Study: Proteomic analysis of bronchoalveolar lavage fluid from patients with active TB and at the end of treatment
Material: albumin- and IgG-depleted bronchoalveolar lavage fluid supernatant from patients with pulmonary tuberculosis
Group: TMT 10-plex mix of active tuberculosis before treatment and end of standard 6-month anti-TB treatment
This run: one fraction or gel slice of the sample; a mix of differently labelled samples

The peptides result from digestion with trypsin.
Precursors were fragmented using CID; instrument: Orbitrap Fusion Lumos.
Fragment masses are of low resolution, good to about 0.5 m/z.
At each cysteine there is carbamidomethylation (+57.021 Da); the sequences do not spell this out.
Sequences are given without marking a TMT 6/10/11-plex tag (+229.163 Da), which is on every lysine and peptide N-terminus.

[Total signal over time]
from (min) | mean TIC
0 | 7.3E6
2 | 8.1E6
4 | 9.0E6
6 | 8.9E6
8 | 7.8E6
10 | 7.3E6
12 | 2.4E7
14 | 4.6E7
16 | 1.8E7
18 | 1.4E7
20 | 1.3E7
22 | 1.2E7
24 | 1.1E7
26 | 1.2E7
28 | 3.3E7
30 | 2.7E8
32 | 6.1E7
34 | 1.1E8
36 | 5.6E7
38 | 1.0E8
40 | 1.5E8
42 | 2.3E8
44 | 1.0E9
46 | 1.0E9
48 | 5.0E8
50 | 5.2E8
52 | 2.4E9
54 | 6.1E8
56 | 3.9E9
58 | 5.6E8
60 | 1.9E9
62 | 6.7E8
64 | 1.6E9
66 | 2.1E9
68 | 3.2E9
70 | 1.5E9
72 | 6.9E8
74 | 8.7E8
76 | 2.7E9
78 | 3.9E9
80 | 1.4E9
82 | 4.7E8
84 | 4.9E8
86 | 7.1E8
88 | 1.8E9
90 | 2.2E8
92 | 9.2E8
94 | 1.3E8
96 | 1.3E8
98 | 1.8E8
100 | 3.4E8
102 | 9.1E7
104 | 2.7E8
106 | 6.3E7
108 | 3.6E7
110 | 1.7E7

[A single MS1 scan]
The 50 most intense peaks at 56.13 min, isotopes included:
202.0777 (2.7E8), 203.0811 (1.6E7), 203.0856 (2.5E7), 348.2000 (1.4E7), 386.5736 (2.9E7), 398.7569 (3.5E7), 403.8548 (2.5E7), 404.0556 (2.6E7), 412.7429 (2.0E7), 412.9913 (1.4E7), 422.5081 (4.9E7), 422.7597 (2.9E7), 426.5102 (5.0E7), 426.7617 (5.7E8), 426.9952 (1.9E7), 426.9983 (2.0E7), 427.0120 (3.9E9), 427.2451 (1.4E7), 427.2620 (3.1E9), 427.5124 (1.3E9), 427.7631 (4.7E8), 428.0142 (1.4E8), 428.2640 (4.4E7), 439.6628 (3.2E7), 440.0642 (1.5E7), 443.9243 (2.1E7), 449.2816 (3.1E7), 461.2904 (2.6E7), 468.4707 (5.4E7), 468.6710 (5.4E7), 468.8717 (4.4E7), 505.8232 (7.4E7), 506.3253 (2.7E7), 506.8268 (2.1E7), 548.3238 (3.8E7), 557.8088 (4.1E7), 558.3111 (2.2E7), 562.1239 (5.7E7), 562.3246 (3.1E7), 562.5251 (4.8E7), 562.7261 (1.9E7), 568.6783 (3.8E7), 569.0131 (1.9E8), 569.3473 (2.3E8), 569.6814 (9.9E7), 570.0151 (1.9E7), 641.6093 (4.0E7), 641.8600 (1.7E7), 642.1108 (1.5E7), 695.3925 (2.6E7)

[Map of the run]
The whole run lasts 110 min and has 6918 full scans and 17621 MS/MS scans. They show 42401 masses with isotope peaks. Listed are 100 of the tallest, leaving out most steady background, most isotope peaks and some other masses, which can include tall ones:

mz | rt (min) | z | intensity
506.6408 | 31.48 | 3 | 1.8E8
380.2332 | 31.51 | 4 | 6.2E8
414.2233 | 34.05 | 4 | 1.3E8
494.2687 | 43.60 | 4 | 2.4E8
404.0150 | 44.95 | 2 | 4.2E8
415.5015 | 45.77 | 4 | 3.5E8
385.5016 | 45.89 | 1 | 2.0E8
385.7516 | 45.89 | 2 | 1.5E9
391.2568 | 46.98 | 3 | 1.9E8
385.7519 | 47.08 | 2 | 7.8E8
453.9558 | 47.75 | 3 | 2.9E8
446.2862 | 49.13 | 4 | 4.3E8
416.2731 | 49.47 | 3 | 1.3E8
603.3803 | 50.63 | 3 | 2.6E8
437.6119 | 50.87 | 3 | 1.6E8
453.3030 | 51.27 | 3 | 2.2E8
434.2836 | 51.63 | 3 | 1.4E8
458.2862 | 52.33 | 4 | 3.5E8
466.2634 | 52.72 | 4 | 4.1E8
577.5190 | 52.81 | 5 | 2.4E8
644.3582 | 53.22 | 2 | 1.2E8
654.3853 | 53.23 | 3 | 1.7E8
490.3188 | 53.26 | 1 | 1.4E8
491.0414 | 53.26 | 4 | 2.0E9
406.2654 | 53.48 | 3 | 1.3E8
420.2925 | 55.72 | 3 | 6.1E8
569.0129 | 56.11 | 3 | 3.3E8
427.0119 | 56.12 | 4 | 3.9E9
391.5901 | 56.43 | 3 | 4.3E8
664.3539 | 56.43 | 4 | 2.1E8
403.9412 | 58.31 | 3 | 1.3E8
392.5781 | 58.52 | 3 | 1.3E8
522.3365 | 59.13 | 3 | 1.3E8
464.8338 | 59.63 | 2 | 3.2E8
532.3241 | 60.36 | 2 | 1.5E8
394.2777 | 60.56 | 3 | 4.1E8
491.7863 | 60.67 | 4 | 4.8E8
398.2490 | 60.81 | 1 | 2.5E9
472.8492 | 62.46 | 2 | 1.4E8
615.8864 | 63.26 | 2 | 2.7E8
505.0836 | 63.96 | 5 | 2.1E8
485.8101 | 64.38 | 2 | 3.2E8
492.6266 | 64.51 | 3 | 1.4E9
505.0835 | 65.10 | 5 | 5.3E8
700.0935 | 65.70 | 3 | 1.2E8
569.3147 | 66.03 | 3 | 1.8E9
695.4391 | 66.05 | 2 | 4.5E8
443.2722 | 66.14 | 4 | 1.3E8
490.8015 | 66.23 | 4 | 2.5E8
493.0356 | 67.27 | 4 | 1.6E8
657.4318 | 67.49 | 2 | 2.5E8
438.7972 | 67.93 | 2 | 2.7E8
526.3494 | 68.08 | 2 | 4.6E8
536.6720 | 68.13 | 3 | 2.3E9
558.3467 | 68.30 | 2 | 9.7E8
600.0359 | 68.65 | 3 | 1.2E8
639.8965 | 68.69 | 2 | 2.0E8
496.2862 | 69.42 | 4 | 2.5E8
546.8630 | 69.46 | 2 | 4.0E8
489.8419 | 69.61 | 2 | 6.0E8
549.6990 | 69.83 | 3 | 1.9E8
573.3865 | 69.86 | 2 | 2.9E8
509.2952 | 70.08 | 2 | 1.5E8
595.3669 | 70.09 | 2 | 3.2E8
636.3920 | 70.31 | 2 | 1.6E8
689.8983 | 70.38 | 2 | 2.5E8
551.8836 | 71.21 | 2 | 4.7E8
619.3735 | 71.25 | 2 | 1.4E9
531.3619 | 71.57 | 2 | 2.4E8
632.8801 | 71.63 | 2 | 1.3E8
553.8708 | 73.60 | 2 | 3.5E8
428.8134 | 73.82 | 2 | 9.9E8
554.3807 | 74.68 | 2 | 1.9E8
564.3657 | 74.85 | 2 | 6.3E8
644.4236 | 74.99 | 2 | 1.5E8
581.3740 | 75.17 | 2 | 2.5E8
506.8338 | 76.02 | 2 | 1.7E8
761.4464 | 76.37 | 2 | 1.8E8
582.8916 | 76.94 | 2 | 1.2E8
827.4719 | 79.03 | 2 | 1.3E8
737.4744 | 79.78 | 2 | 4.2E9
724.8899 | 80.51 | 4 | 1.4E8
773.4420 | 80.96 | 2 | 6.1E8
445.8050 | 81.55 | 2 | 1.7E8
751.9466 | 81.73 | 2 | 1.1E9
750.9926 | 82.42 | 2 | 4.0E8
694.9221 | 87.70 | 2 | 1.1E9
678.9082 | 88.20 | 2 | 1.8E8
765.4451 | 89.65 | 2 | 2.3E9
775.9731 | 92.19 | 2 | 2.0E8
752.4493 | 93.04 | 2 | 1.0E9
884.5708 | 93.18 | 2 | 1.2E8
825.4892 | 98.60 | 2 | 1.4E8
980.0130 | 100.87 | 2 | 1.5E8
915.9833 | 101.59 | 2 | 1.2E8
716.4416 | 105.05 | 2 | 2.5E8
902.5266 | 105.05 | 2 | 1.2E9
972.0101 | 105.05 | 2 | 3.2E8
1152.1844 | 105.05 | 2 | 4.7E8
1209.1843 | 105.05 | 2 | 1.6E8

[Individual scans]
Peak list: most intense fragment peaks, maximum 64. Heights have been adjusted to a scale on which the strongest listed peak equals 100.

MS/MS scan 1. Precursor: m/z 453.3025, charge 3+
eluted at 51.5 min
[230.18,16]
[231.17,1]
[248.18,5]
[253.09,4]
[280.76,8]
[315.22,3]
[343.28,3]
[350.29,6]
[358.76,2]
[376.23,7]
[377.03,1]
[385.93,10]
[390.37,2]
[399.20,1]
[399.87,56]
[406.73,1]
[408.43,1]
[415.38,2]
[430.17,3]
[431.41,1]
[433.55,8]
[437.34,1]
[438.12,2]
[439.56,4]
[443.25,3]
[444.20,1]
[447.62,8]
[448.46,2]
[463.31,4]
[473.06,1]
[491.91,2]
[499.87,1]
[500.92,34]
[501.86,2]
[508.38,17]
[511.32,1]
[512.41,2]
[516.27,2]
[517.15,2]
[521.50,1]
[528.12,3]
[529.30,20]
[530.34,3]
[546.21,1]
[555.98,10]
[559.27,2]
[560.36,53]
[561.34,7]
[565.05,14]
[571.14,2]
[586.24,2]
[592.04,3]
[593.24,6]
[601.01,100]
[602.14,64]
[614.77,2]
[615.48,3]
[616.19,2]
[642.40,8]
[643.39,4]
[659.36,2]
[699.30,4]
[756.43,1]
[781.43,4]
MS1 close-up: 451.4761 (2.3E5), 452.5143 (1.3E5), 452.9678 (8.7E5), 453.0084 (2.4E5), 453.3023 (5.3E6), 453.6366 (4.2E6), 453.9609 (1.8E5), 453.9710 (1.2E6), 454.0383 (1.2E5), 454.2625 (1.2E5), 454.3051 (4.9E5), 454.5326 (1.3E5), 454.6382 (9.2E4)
Annotated peaks:
376.23  y1
463.31  y2
560.36  y3
280.76  y3++
358.76  y4++
508.38  y7++
343.28  b1
430.17  b2
529.30  b3
642.40  b4
399.87  b5++
315.22  a1
377.03  y1 iso1
530.34  b3 iso1
561.34  y3 iso1
643.39  b4 iso1
Top hit: ISVIRPSK [firm, 99%]

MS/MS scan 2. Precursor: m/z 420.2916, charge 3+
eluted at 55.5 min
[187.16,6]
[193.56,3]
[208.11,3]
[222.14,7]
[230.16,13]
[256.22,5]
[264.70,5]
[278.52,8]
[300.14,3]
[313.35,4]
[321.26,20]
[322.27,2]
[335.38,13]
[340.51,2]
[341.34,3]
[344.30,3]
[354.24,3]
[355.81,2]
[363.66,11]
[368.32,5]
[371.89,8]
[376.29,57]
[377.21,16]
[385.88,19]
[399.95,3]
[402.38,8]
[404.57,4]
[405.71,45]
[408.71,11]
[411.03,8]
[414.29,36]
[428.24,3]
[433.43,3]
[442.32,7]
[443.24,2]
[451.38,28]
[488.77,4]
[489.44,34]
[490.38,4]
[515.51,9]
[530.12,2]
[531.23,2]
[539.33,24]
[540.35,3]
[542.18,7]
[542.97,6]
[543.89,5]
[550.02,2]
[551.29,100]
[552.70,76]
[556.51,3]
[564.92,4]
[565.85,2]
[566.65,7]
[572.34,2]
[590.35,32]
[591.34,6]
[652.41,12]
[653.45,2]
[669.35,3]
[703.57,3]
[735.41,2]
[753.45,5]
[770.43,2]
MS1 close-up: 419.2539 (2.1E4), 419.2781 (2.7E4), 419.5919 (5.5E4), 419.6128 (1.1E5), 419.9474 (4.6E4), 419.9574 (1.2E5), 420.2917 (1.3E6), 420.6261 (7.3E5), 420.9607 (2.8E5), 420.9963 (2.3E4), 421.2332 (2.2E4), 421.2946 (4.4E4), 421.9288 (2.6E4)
Annotated peaks:
376.29  y1
489.44  y2
590.35  y3
703.57  y4
408.71  y5++
669.35  b4
335.38  b4++
770.43  b5
385.88  b5++
539.33  b3-NH3
652.41  b4-NH3
414.29  precursor-H2O+++
377.21  y1 iso1
490.38  y2 iso1
540.35  b3-NH3 iso1
591.34  y3 iso1
653.45  b4-NH3 iso1
Top hit: RGILTLK [firm, 99%]

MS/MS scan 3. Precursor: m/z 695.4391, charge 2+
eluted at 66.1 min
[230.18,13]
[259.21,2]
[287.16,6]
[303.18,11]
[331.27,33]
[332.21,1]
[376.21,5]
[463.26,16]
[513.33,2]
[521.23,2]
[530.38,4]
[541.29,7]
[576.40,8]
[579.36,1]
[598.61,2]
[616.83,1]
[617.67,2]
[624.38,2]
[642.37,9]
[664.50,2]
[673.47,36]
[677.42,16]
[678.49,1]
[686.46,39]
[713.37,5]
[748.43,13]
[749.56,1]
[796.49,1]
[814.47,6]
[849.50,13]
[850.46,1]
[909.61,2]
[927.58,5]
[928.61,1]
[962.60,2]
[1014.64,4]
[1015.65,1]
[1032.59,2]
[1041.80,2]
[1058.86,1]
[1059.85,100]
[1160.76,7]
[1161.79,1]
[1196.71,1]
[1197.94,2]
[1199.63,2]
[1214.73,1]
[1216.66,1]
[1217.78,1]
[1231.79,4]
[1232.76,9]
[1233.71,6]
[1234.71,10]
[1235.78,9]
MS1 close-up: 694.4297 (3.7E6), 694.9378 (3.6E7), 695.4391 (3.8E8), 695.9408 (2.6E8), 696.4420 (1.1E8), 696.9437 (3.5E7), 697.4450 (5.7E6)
Annotated peaks:
376.21  y1
463.26  y2
576.40  y3
677.42  y4
748.43  y5
849.50  y6
962.60  y7
1059.85  y8
530.38  y8++
331.27  b1
541.29  b3
642.37  b4
713.37  b5
814.47  b6
927.58  b7
1014.64  b8
624.38  b4-H2O
796.49  b6-H2O
909.61  b7-H2O
303.18  a1
513.33  a3
686.46  precursor-H2O++
678.49  y4 iso1
749.56  y5 iso1
850.46  y6 iso1
928.61  b7 iso1
1015.65  b8 iso1
Top hit: TPLTATLSK [firm, 99%]

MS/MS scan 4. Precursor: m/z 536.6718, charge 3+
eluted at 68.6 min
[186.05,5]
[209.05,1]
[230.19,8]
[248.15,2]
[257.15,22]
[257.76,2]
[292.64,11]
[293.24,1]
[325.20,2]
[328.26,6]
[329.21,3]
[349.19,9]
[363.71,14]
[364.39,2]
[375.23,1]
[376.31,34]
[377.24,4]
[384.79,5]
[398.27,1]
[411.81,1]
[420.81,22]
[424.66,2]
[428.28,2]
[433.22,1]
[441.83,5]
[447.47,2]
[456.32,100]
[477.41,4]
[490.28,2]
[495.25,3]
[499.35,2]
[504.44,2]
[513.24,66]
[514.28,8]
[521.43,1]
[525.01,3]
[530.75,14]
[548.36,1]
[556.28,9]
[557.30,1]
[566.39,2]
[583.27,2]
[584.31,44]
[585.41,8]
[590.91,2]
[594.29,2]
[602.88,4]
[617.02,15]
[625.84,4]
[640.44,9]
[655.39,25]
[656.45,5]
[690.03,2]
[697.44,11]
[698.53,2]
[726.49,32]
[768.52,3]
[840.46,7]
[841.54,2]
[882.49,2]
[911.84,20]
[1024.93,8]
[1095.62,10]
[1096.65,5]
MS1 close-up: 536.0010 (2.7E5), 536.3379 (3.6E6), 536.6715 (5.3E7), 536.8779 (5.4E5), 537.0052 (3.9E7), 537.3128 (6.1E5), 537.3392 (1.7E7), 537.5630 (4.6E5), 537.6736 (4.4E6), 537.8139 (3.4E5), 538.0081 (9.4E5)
Annotated peaks:
376.31  y1
513.24  y2
257.15  y2++
584.31  y3
292.64  y3++
697.44  y4
349.19  y4++
768.52  y5
384.79  y5++
882.49  y6
441.83  y6++
477.41  y7++
590.91  y10++
640.44  y11++
329.21  b1
428.28  b2
556.28  b4
655.39  b5
726.49  b6
363.71  b6++
840.46  b7
420.81  b7++
456.32  b8++
1095.62  b10
617.02  b11++
495.25  y2-H2O
530.75  precursor-H2O+++
377.24  y1 iso1
514.28  y2 iso1
557.30  b4 iso1
585.41  y3 iso1
656.45  b5 iso1
698.53  y4 iso1
841.54  b7 iso1
1096.65  b10 iso1
Top hit: VVAGVANALAHK [firm, 99%]

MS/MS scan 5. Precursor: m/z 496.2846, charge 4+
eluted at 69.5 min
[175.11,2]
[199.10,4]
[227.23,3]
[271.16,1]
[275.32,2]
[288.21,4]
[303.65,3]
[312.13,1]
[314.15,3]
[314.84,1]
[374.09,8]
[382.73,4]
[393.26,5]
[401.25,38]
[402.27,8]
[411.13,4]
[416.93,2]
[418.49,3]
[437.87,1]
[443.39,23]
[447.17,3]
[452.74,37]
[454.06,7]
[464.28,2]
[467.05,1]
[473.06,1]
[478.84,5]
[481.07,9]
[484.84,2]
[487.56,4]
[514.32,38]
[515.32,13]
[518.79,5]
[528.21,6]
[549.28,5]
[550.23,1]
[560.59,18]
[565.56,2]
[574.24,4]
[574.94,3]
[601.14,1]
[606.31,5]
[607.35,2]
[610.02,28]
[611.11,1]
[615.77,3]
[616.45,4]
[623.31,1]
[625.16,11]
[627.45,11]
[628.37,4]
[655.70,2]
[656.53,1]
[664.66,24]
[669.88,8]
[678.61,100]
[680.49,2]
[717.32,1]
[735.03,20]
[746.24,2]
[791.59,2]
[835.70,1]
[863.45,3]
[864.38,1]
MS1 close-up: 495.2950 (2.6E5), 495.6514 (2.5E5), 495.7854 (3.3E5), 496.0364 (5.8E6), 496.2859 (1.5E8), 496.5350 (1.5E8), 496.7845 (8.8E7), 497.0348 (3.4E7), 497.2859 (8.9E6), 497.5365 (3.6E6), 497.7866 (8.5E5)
Annotated peaks:
288.21  y2
401.25  y3
514.32  y4
627.45  y5
382.73  y6++
418.49  y7++
560.59  y9++
625.16  y10++
393.26  b1
549.28  b3
606.31  b4
863.45  b6
574.24  b8++
610.02  b9++
678.61  b10++
452.74  b10+++
735.03  b11++
402.27  y3 iso1
515.32  y4 iso1
550.23  b3 iso1
607.35  b4 iso1
628.37  y5 iso1
864.38  b6 iso1
Top hit: YVGGQEHFAHLLILR [firm, 99%]

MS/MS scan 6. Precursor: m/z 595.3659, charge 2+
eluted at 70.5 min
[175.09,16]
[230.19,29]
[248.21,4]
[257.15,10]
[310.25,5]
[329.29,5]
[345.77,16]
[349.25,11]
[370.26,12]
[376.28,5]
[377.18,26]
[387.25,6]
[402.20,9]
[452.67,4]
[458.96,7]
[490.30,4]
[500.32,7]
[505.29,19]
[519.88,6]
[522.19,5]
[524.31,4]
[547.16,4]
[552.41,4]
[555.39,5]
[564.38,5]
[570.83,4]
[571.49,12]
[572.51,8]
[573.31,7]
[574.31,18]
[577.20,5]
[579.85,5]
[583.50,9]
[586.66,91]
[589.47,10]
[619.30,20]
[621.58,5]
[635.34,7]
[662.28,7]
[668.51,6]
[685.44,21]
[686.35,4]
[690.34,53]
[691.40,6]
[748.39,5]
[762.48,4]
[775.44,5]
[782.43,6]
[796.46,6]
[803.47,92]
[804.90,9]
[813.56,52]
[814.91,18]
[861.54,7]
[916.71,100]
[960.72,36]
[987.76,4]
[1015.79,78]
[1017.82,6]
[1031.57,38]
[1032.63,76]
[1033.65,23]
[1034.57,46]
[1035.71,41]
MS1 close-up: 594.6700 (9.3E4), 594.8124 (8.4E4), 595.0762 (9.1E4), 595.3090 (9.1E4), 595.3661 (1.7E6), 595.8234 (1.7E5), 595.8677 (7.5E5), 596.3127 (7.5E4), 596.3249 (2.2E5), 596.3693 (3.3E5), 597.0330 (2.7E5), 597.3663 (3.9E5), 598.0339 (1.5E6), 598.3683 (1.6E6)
Annotated peaks:
175.09  y1
387.25  y3
500.32  y4
571.49  y5
685.44  y6
813.56  y7
377.18  b1
505.29  b2
619.30  b3
690.34  b4
803.47  b5
916.71  b6
1015.79  b7
257.15  y2-NH3
370.26  y3-NH3
668.51  y6-NH3
796.46  y7-NH3
349.25  a1
775.44  a5
586.66  precursor-H2O++
686.35  y6 iso1
691.40  b4 iso1
Top hit: FQNALLVR [fair, 70%]; FQNALIVR [speculative, 25%]
The I/L forms fit the peaks equally well.

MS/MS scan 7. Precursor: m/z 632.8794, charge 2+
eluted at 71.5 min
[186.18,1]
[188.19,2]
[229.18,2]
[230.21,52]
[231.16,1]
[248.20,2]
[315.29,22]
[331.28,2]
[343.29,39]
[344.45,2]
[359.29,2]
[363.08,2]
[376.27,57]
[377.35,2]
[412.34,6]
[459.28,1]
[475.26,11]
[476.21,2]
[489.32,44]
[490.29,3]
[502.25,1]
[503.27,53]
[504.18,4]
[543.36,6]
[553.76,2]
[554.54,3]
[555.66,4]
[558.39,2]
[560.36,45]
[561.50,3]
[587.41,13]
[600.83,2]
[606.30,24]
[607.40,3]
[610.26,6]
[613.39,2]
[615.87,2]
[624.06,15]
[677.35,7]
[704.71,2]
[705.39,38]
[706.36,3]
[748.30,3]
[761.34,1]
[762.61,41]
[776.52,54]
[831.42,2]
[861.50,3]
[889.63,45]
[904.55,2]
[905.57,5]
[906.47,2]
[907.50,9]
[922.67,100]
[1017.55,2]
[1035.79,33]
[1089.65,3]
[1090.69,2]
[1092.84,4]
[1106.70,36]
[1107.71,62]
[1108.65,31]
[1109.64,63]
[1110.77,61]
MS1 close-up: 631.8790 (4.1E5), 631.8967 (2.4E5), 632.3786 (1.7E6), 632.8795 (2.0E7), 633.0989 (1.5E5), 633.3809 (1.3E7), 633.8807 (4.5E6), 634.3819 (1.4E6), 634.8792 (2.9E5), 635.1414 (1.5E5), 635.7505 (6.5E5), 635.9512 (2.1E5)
Annotated peaks:
376.27  y1
489.32  y2
560.36  y3
762.61  y5
922.67  y6
343.29  b1
503.27  b2
705.39  b4
776.52  b5
889.63  b6
543.36  y3-NH3
905.57  y6-NH3
315.29  a1
475.26  a2
606.30  a3
677.35  a4
861.50  a6
624.06  precursor-H2O++
377.35  y1 iso1
490.29  y2 iso1
504.18  b2 iso1
561.50  y3 iso1
706.36  b4 iso1
906.47  y6-NH3 iso1
Top hit: LCMAALK [good, 95%]

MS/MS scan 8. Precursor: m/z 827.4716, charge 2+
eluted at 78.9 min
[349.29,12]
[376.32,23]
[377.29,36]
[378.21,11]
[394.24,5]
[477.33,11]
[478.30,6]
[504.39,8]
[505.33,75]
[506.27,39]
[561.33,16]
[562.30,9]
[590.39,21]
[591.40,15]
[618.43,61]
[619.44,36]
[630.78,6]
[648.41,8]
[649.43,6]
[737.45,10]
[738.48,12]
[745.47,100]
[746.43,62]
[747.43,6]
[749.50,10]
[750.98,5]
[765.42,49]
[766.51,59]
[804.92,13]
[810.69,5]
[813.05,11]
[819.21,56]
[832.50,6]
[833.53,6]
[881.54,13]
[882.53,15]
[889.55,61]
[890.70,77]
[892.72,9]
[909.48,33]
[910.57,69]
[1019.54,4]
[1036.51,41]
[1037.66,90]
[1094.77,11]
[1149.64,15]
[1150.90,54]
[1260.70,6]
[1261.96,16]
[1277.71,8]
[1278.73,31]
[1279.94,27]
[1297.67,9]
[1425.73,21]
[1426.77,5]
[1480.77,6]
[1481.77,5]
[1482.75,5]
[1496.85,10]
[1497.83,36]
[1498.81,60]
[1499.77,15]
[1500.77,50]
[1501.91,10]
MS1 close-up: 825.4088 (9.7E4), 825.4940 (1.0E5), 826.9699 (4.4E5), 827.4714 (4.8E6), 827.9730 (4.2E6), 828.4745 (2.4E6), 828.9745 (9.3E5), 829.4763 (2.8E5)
Annotated peaks:
376.32  y1
504.39  y2
561.33  y3
648.41  y4
745.47  y5
832.50  y6
889.55  y7
1036.51  y8
1149.64  y9
1277.71  y10
377.29  b1
505.33  b2
618.43  b3
765.42  b4
909.48  b6
1278.73  b10
1019.54  y8-NH3
349.29  a1
477.33  a2
590.39  a3
737.45  a4
881.54  a6
378.21  b1 iso1
746.43  y5 iso1
Top hit: FQLFGSPSGQK [firm, 99%]

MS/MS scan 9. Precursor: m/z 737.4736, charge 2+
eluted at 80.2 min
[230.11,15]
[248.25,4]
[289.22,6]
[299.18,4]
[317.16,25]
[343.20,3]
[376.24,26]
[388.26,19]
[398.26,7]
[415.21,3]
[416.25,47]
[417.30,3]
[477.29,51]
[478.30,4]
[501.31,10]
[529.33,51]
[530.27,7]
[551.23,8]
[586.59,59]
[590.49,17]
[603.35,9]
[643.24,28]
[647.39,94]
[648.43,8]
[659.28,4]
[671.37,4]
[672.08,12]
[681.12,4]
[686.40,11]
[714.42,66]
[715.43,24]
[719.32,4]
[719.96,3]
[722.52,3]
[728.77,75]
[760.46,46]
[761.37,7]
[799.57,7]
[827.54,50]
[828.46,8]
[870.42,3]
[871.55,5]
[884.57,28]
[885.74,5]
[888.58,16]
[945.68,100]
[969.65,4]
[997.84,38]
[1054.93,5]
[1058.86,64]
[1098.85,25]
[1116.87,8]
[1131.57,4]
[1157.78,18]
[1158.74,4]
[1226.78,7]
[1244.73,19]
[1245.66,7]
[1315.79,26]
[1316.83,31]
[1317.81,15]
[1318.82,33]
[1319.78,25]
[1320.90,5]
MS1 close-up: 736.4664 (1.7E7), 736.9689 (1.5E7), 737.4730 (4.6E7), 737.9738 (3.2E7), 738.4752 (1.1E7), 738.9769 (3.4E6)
Annotated peaks:
376.24  y1
477.29  y2
590.49  y3
647.39  y4
760.46  y5
888.58  y6
945.68  y7
1058.86  y8
1157.78  y9
317.16  b1
416.25  b2
529.33  b3
714.42  b5
827.54  b6
884.57  b7
871.55  y6-NH3
398.26  b2-H2O
289.22  a1
388.26  a2
501.31  a3
686.40  a5
799.57  a6
969.65  a8
728.77  precursor-H2O++
417.30  b2 iso1
478.30  y2 iso1
530.27  b3 iso1
648.43  y4 iso1
715.43  b5 iso1
761.37  y5 iso1
828.46  b6 iso1
885.74  b7 iso1
1158.74  y9 iso1
Top hit: SVLGQLGITK [firm, 99%]

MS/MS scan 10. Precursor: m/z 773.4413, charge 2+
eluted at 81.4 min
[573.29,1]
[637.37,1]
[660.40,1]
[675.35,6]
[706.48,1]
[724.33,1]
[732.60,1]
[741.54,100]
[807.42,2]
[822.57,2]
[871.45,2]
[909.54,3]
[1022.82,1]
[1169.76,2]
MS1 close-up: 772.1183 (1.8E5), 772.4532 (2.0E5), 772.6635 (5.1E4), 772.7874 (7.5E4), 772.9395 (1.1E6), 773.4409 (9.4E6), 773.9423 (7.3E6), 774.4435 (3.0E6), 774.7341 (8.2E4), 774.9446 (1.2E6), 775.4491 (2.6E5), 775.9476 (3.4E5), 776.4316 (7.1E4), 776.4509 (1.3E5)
Annotated peaks:
675.35  y4
822.57  y5
909.54  y6
871.45  b5
Top hit: M[+15.9949]FLSFPTTK [good, 90%]

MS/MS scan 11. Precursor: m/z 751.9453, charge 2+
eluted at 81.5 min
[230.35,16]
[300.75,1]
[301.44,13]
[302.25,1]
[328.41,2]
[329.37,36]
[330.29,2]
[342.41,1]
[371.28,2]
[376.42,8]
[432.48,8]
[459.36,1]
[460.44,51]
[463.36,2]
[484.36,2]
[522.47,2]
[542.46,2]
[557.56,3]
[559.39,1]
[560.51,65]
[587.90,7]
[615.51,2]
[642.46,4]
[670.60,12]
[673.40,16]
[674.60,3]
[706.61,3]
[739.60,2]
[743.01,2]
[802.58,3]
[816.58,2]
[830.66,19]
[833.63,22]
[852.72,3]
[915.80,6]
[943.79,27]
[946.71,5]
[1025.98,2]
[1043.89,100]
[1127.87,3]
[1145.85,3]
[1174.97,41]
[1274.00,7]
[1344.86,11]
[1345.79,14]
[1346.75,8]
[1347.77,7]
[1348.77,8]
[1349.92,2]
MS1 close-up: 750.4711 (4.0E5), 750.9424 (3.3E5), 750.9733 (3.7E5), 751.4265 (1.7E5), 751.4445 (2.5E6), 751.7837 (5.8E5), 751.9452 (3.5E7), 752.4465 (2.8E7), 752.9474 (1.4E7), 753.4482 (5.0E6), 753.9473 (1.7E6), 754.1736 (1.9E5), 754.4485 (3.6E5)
Annotated peaks:
376.42  y1
463.36  y2
560.51  y3
673.40  y4
833.63  y5
946.71  y6
1043.89  y7
1174.97  y8
587.90  y8++
329.37  b1
460.44  b2
557.56  b3
670.60  b4
830.66  b5
943.79  b6
1127.87  b8
542.46  y3-H2O
328.41  y4-H2O++
816.58  y5-NH3
301.44  a1
432.48  a2
802.58  a5
Top hit: VMPICLPSK [firm, 99%]

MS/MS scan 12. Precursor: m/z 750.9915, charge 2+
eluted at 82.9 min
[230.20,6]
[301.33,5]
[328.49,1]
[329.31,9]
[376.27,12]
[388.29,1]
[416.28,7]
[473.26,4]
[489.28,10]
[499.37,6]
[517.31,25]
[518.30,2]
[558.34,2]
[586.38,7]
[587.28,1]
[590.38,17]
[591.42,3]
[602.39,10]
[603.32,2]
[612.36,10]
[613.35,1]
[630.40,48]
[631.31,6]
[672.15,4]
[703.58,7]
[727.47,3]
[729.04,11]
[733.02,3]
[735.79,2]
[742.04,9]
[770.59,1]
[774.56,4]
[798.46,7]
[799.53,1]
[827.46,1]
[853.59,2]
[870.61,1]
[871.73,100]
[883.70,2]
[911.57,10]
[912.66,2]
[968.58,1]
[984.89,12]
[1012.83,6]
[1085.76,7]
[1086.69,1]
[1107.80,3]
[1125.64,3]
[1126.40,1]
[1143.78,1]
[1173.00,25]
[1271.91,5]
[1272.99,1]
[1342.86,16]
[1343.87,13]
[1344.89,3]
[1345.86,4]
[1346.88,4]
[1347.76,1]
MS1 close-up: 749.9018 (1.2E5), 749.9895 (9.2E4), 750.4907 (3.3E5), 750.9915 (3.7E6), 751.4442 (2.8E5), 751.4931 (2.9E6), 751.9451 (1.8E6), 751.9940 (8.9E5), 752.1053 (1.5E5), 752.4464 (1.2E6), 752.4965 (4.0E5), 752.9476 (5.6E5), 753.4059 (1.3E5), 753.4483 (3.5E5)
Annotated peaks:
376.27  y1
590.38  y3
703.58  y4
774.56  y5
871.73  y6
1085.76  y8
329.31  b1
416.28  b2
517.31  b3
630.40  b4
727.47  b5
798.46  b6
911.57  b7
1012.83  b8
1125.64  b9
853.59  y6-H2O
499.37  b3-H2O
612.36  b4-H2O
1107.80  b9-H2O
301.33  a1
388.29  a2
602.39  a4
489.28  y2 or a3
742.04  precursor-H2O++
518.30  b3 iso1
591.42  y3 iso1
613.35  b4-H2O iso1
631.31  b4 iso1
799.53  b6 iso1
912.66  b7 iso1
1086.69  y8 iso1
Top hit: VSTLPAITLK [firm, 99%]

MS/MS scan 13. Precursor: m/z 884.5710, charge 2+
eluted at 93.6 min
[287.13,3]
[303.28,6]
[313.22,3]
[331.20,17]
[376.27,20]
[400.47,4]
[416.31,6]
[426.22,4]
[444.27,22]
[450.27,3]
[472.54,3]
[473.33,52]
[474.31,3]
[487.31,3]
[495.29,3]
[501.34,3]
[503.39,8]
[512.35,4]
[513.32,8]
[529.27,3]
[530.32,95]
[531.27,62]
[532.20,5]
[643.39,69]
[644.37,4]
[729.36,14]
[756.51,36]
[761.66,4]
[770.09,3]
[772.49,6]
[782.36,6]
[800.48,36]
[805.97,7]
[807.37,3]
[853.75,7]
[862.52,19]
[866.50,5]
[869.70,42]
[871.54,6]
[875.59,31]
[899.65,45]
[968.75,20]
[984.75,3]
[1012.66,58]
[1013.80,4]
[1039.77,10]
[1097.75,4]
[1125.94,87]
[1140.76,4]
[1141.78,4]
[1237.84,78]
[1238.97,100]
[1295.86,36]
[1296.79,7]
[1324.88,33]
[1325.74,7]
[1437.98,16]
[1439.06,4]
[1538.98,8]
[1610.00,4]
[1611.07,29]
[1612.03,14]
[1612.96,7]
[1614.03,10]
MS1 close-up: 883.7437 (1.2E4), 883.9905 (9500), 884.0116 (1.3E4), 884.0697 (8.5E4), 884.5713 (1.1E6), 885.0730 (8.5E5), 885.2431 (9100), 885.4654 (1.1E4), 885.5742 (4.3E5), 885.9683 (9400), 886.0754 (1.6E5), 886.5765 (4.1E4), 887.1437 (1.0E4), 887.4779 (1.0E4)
Annotated peaks:
376.27  y1
473.33  y2
530.32  y3
643.39  y4
756.51  y5
869.70  y6
968.75  y7
1039.77  y8
1140.76  y9
1237.84  y10
1324.88  y11
1437.98  y12
331.20  b1
444.27  b2
729.36  b5
800.48  b6
899.65  b7
1012.66  b8
1125.94  b9
1238.97  b10
1295.86  b11
512.35  y3-H2O
303.28  a1
416.31  a2
503.39  a3
772.49  a6
871.54  a7
984.75  a8
1097.75  a9
513.32  b3-H2O or y3-NH3
875.59  precursor-H2O++
474.31  y2 iso1
644.37  y4 iso1
1013.80  b8 iso1
1141.78  y9 iso1
1296.79  b11 iso1
1325.74  y11 iso1
1439.06  y12 iso1
Top hit: TLSPTAVLILGPK [firm, 99%]

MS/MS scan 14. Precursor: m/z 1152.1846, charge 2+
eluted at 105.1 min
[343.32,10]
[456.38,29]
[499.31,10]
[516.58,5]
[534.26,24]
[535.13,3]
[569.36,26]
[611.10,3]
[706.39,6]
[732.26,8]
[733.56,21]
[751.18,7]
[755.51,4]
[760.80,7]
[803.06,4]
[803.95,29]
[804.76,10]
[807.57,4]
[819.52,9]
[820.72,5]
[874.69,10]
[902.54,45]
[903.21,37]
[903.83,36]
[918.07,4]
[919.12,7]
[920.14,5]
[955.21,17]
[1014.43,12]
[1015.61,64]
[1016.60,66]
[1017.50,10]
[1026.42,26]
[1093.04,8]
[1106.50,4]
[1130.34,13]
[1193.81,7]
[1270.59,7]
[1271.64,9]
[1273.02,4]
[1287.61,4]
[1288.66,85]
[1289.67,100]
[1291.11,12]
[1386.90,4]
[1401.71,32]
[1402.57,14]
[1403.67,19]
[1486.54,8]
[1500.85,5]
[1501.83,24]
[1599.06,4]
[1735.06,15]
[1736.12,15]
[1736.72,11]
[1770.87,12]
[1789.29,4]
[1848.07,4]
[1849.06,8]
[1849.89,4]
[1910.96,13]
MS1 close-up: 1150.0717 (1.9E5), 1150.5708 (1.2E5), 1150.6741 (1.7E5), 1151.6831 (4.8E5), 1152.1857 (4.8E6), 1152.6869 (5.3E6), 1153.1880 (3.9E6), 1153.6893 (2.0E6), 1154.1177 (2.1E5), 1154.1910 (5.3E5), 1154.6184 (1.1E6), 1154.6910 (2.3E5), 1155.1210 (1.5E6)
Annotated peaks:
534.26  y3
706.39  y5
819.52  y6
1288.66  y11
1401.71  y12
1500.85  y13
751.18  y13++
1735.06  y15
1848.07  y16
343.32  b1
456.38  b2
569.36  b3
902.54  b6
1015.61  b7
1016.60  y8-NH3
1270.59  y11-H2O
1271.64  y11-NH3
874.69  a6
535.13  y3 iso1
1017.50  y8-NH3 iso1
1402.57  y12 iso1
1736.12  y15 iso1
Top hit: LLIYAVLPTGDVIGDSAK [firm, 99%]

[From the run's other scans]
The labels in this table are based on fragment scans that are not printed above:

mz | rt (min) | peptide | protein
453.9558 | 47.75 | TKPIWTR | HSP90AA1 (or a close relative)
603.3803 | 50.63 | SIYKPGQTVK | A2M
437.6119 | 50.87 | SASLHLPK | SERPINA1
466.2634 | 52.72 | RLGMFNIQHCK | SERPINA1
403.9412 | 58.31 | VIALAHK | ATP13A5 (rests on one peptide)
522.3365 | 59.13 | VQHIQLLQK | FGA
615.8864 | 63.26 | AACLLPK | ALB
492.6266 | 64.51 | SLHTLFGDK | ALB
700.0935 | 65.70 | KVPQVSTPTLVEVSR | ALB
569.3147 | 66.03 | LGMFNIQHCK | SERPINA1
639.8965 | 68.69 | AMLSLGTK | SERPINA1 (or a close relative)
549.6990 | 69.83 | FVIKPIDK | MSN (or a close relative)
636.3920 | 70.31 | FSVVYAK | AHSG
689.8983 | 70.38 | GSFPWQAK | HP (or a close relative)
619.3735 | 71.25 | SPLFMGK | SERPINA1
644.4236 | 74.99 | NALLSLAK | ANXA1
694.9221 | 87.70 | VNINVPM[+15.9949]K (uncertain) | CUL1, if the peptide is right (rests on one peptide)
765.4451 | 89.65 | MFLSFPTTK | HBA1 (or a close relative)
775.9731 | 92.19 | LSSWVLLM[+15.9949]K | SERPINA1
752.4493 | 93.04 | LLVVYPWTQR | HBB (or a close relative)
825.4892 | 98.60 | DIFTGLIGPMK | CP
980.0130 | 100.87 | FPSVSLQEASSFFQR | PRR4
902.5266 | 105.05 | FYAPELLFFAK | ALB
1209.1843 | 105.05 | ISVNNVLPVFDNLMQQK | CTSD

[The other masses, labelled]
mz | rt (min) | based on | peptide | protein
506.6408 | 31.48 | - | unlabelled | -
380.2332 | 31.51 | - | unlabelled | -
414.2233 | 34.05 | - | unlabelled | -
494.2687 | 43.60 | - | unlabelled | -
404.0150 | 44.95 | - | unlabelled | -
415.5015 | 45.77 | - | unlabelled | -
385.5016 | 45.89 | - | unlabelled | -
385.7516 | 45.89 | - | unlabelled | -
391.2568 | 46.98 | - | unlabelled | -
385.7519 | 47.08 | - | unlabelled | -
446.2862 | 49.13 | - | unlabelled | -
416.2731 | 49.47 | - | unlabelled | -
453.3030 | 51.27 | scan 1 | ISVIRPSK | CFB
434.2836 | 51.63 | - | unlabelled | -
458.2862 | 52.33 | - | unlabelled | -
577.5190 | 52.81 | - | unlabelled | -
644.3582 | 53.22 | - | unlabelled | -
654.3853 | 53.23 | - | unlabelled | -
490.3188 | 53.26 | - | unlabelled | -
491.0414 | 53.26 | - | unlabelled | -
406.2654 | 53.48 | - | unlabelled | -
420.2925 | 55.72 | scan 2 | RGILTLK | ACTG1 (or a close relative)
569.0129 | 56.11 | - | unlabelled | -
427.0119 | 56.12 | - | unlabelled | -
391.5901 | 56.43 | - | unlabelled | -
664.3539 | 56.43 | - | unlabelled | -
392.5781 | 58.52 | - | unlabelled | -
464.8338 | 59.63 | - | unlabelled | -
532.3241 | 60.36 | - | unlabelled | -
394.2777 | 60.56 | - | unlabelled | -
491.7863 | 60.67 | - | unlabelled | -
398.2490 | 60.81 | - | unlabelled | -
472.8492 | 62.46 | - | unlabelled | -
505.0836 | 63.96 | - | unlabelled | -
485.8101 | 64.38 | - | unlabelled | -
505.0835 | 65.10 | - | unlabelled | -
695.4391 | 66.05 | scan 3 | TPLTATLSK | IGHA1
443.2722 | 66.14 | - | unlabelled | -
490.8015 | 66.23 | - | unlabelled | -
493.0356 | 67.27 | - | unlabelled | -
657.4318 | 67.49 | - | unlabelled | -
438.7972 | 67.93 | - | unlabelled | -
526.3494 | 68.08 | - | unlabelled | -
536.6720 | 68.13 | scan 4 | VVAGVANALAHK | HBB (or a close relative)
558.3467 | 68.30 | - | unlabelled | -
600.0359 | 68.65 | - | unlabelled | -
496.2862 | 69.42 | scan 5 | YVGGQEHFAHLLILR | ORM1
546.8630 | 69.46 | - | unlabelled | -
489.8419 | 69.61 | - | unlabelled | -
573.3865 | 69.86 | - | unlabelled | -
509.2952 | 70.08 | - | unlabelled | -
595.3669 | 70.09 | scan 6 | FQNALLVR (I or L uncertain) | ALB
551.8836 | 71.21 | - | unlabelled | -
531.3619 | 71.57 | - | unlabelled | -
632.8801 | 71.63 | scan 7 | LCMAALK | GC
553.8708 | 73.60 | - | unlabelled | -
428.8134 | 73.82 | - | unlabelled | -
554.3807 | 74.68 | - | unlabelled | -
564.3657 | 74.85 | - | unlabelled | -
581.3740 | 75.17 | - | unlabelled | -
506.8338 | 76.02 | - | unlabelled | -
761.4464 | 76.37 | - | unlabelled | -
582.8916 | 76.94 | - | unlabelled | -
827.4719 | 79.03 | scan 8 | FQLFGSPSGQK | LTF
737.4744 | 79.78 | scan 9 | SVLGQLGITK | SERPINA1
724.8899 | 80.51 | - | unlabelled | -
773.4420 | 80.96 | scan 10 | M[+15.9949]FLSFPTTK | HBA1 (or a close relative)
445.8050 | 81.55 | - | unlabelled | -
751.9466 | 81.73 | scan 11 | VMPICLPSK | HP (or a close relative)
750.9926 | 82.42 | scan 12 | VSTLPAITLK | CTSD
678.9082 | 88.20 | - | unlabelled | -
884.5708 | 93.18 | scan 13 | TLSPTAVLILGPK | BPIFB1
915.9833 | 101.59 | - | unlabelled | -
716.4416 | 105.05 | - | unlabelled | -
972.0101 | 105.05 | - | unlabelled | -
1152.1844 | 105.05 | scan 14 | LLIYAVLPTGDVIGDSAK | A2M

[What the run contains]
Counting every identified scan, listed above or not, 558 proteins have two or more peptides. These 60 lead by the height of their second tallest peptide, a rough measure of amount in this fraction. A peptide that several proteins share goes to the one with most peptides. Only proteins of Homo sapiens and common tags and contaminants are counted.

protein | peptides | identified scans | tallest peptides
Hemoglobin subunit beta (HBB, P68871) | 14 | 59 | 3.1E9 2.3E9 1.0E9
Alpha-1-antitrypsin (SERPINA1, P01009) | 39 | 138 | 4.2E9 1.8E9 1.4E9
Albumin (ALB, P02768) | 72 | 132 | 1.4E9 1.2E9 3.2E8
Alpha-2-macroglobulin (A2M, P01023) | 54 | 67 | 4.7E8 2.6E8 1.1E8
Haptoglobin (HP, P00738) | 21 | 47 | 1.1E9 2.5E8 7.1E7
Immunoglobulin heavy constant alpha 1 (IGHA1, P01876) | 34 | 59 | 4.5E8 2.1E8 2.6E7
Cathepsin D (CTSD, P07339) | 16 | 27 | 4.0E8 1.6E8 2.0E7
Vitamin D-binding protein (GC, P02774) | 15 | 21 | 1.3E8 1.1E8 9.0E7
Heat shock protein HSP 90-alpha (HSP90AA1, P07900) | 9 | 12 | 2.9E8 1.1E8 9.0E6
Serotransferrin (TF, P02787) | 50 | 95 | 1.1E8 9.8E7 7.3E7
Alpha-amylase 1A (AMY1A, P0DUB6) | 26 | 38 | 9.3E7 8.9E7 1.7E7
Hemoglobin subunit alpha (HBA1, P69905) | 18 | 68 | 2.3E9 7.7E7 3.9E7
Complement C3 (C3, P01024) | 44 | 54 | 1.1E8 6.3E7 5.7E7
Actin, cytoplasmic 2 (ACTG1, P63261) (or a close relative) | 9 | 20 | 6.1E8 6.3E7 2.1E7
Plastin-2 (LCP1, P13796) | 23 | 31 | 6.6E7 5.5E7 1.3E7
Moesin (MSN, P26038) | 12 | 15 | 1.9E8 4.6E7 1.6E7
Alpha-1-antichymotrypsin (SERPINA3, P01011) | 10 | 15 | 1.1E8 4.6E7 1.8E7
Mucin-5B (MUC5B, Q9HC84) | 19 | 23 | 8.2E7 3.9E7 1.1E7
Alpha-1-acid glycoprotein 1 (ORM1, P02763) | 12 | 21 | 2.5E8 3.4E7 1.8E7
Ceruloplasmin (CP, P00450) | 26 | 49 | 1.4E8 3.2E7 1.9E7
BPI fold-containing family B member 1 (BPIFB1, Q8TDL5) | 27 | 35 | 1.2E8 3.1E7 7.8E6
Immunoglobulin kappa constant (IGKC, P01834) | 13 | 24 | 3.7E7 3.1E7 2.6E7
Calreticulin (CALR, P27797) | 6 | 7 | 3.6E7 2.9E7 1.5E6
Lactotransferrin (LTF, P02788) | 13 | 16 | 1.3E8 2.8E7 6.9E6
Polymeric immunoglobulin receptor (PIGR, P01833) | 25 | 26 | 9.7E7 2.7E7 7.2E6
Leukotriene A-4 hydrolase (LTA4H, P09960) | 13 | 17 | 4.2E7 2.6E7 2.2E7
Gelsolin (GSN, P06396) | 12 | 13 | 3.1E7 2.5E7 1.7E7
Alpha-1B-glycoprotein (A1BG, P04217) | 9 | 11 | 5.5E7 2.4E7 4.1E6
Lumican (LUM, P51884) | 6 | 7 | 2.6E7 2.4E7 1.1E7
Annexin A2 (ANXA2, P07355) | 6 | 7 | 2.3E7 2.3E7 4.6E6
Plasma protease C1 inhibitor (SERPING1, P05155) | 17 | 20 | 2.2E7 2.1E7 2.0E7
Glutathione S-transferase P (GSTP1, P09211) | 11 | 14 | 3.8E7 2.0E7 7.7E6
Glutathione S-transferase omega-1 (GSTO1, P78417) | 5 | 12 | 2.0E7 1.9E7 6.8E6
Hemopexin (HPX, P02790) | 20 | 34 | 2.0E7 1.7E7 1.6E7
Myeloblastin (PRTN3, P24158) | 3 | 3 | 1.8E7 1.7E7 1.1E6
Glutathione S-transferase A1 (GSTA1, P08263) | 9 | 11 | 2.8E7 1.6E7 5.5E6
Scavenger receptor cysteine-rich domain-containing protein DMBT1 (DMBT1, Q9UGM3) | 9 | 9 | 4.8E7 1.6E7 4.4E6
Protein S100-A8 (S100A8, P05109) | 5 | 6 | 1.2E8 1.6E7 2.5E6
Inter-alpha-trypsin inhibitor heavy chain H4 (ITIH4, Q14624) | 8 | 11 | 3.6E7 1.5E7 7.3E6
Complement factor B (CFB, P00751) | 8 | 9 | 2.2E8 1.5E7 1.3E7
Matrix metalloproteinase-9 (MMP9, P14780) | 5 | 6 | 1.8E7 1.5E7 5.3E6
Glutathione synthetase (GSS, P48637) | 5 | 5 | 2.5E7 1.5E7 5.6E6
Carbonic anhydrase 1 (CA1, P00915) | 2 | 5 | 1.5E7 1.5E7
Annexin A4 (ANXA4, P09525) | 4 | 4 | 2.2E7 1.5E7 3.6E6
Triosephosphate isomerase (TPI1, P60174) | 10 | 12 | 3.4E7 1.3E7 1.3E7
Acid ceramidase (ASAH1, Q13510) | 9 | 9 | 1.7E7 1.3E7 6.9E6
Peroxiredoxin-6 (PRDX6, P30041) | 3 | 4 | 3.4E7 1.3E7 1.3E7
Immunoglobulin gamma-1 heavy chain (P0DOX5) (or a close relative) | 14 | 23 | 1.8E7 1.2E7 8.1E6
Annexin A1 (ANXA1, P04083) | 11 | 13 | 1.5E8 1.2E7 4.3E6
Pulmonary surfactant-associated protein B (SFTPB, P07988) | 11 | 12 | 2.0E7 1.2E7 7.5E6
Hexokinase-3 (HK3, P52790) | 7 | 7 | 1.3E7 1.2E7 8.9E5
Fibrinogen alpha chain (FGA, P02671) | 5 | 6 | 1.3E8 1.2E7 2.7E6
Rab GDP dissociation inhibitor beta (GDI2, P50395) | 8 | 9 | 1.4E7 1.1E7 2.2E6
Complement component C9 (C9, P02748) | 3 | 5 | 1.6E7 1.1E7 2.5E5
Phosphoglycerate kinase 1 (PGK1, P00558) | 7 | 10 | 2.2E7 1.0E7 6.9E6
Antithrombin-III (SERPINC1, P01008) | 16 | 17 | 1.1E7 9.9E6 9.2E6
Profilin-1 (PFN1, P07737) | 4 | 7 | 3.5E7 9.8E6 1.1E6
Prolactin-inducible protein (PIP, P12273) | 6 | 11 | 3.9E7 9.4E6 4.0E6
Uteroglobin (SCGB1A1, P11684) | 2 | 4 | 9.5E7 9.2E6
Complement C4-B (C4B, P0C0L5) | 16 | 18 | 2.9E7 8.9E6 6.0E6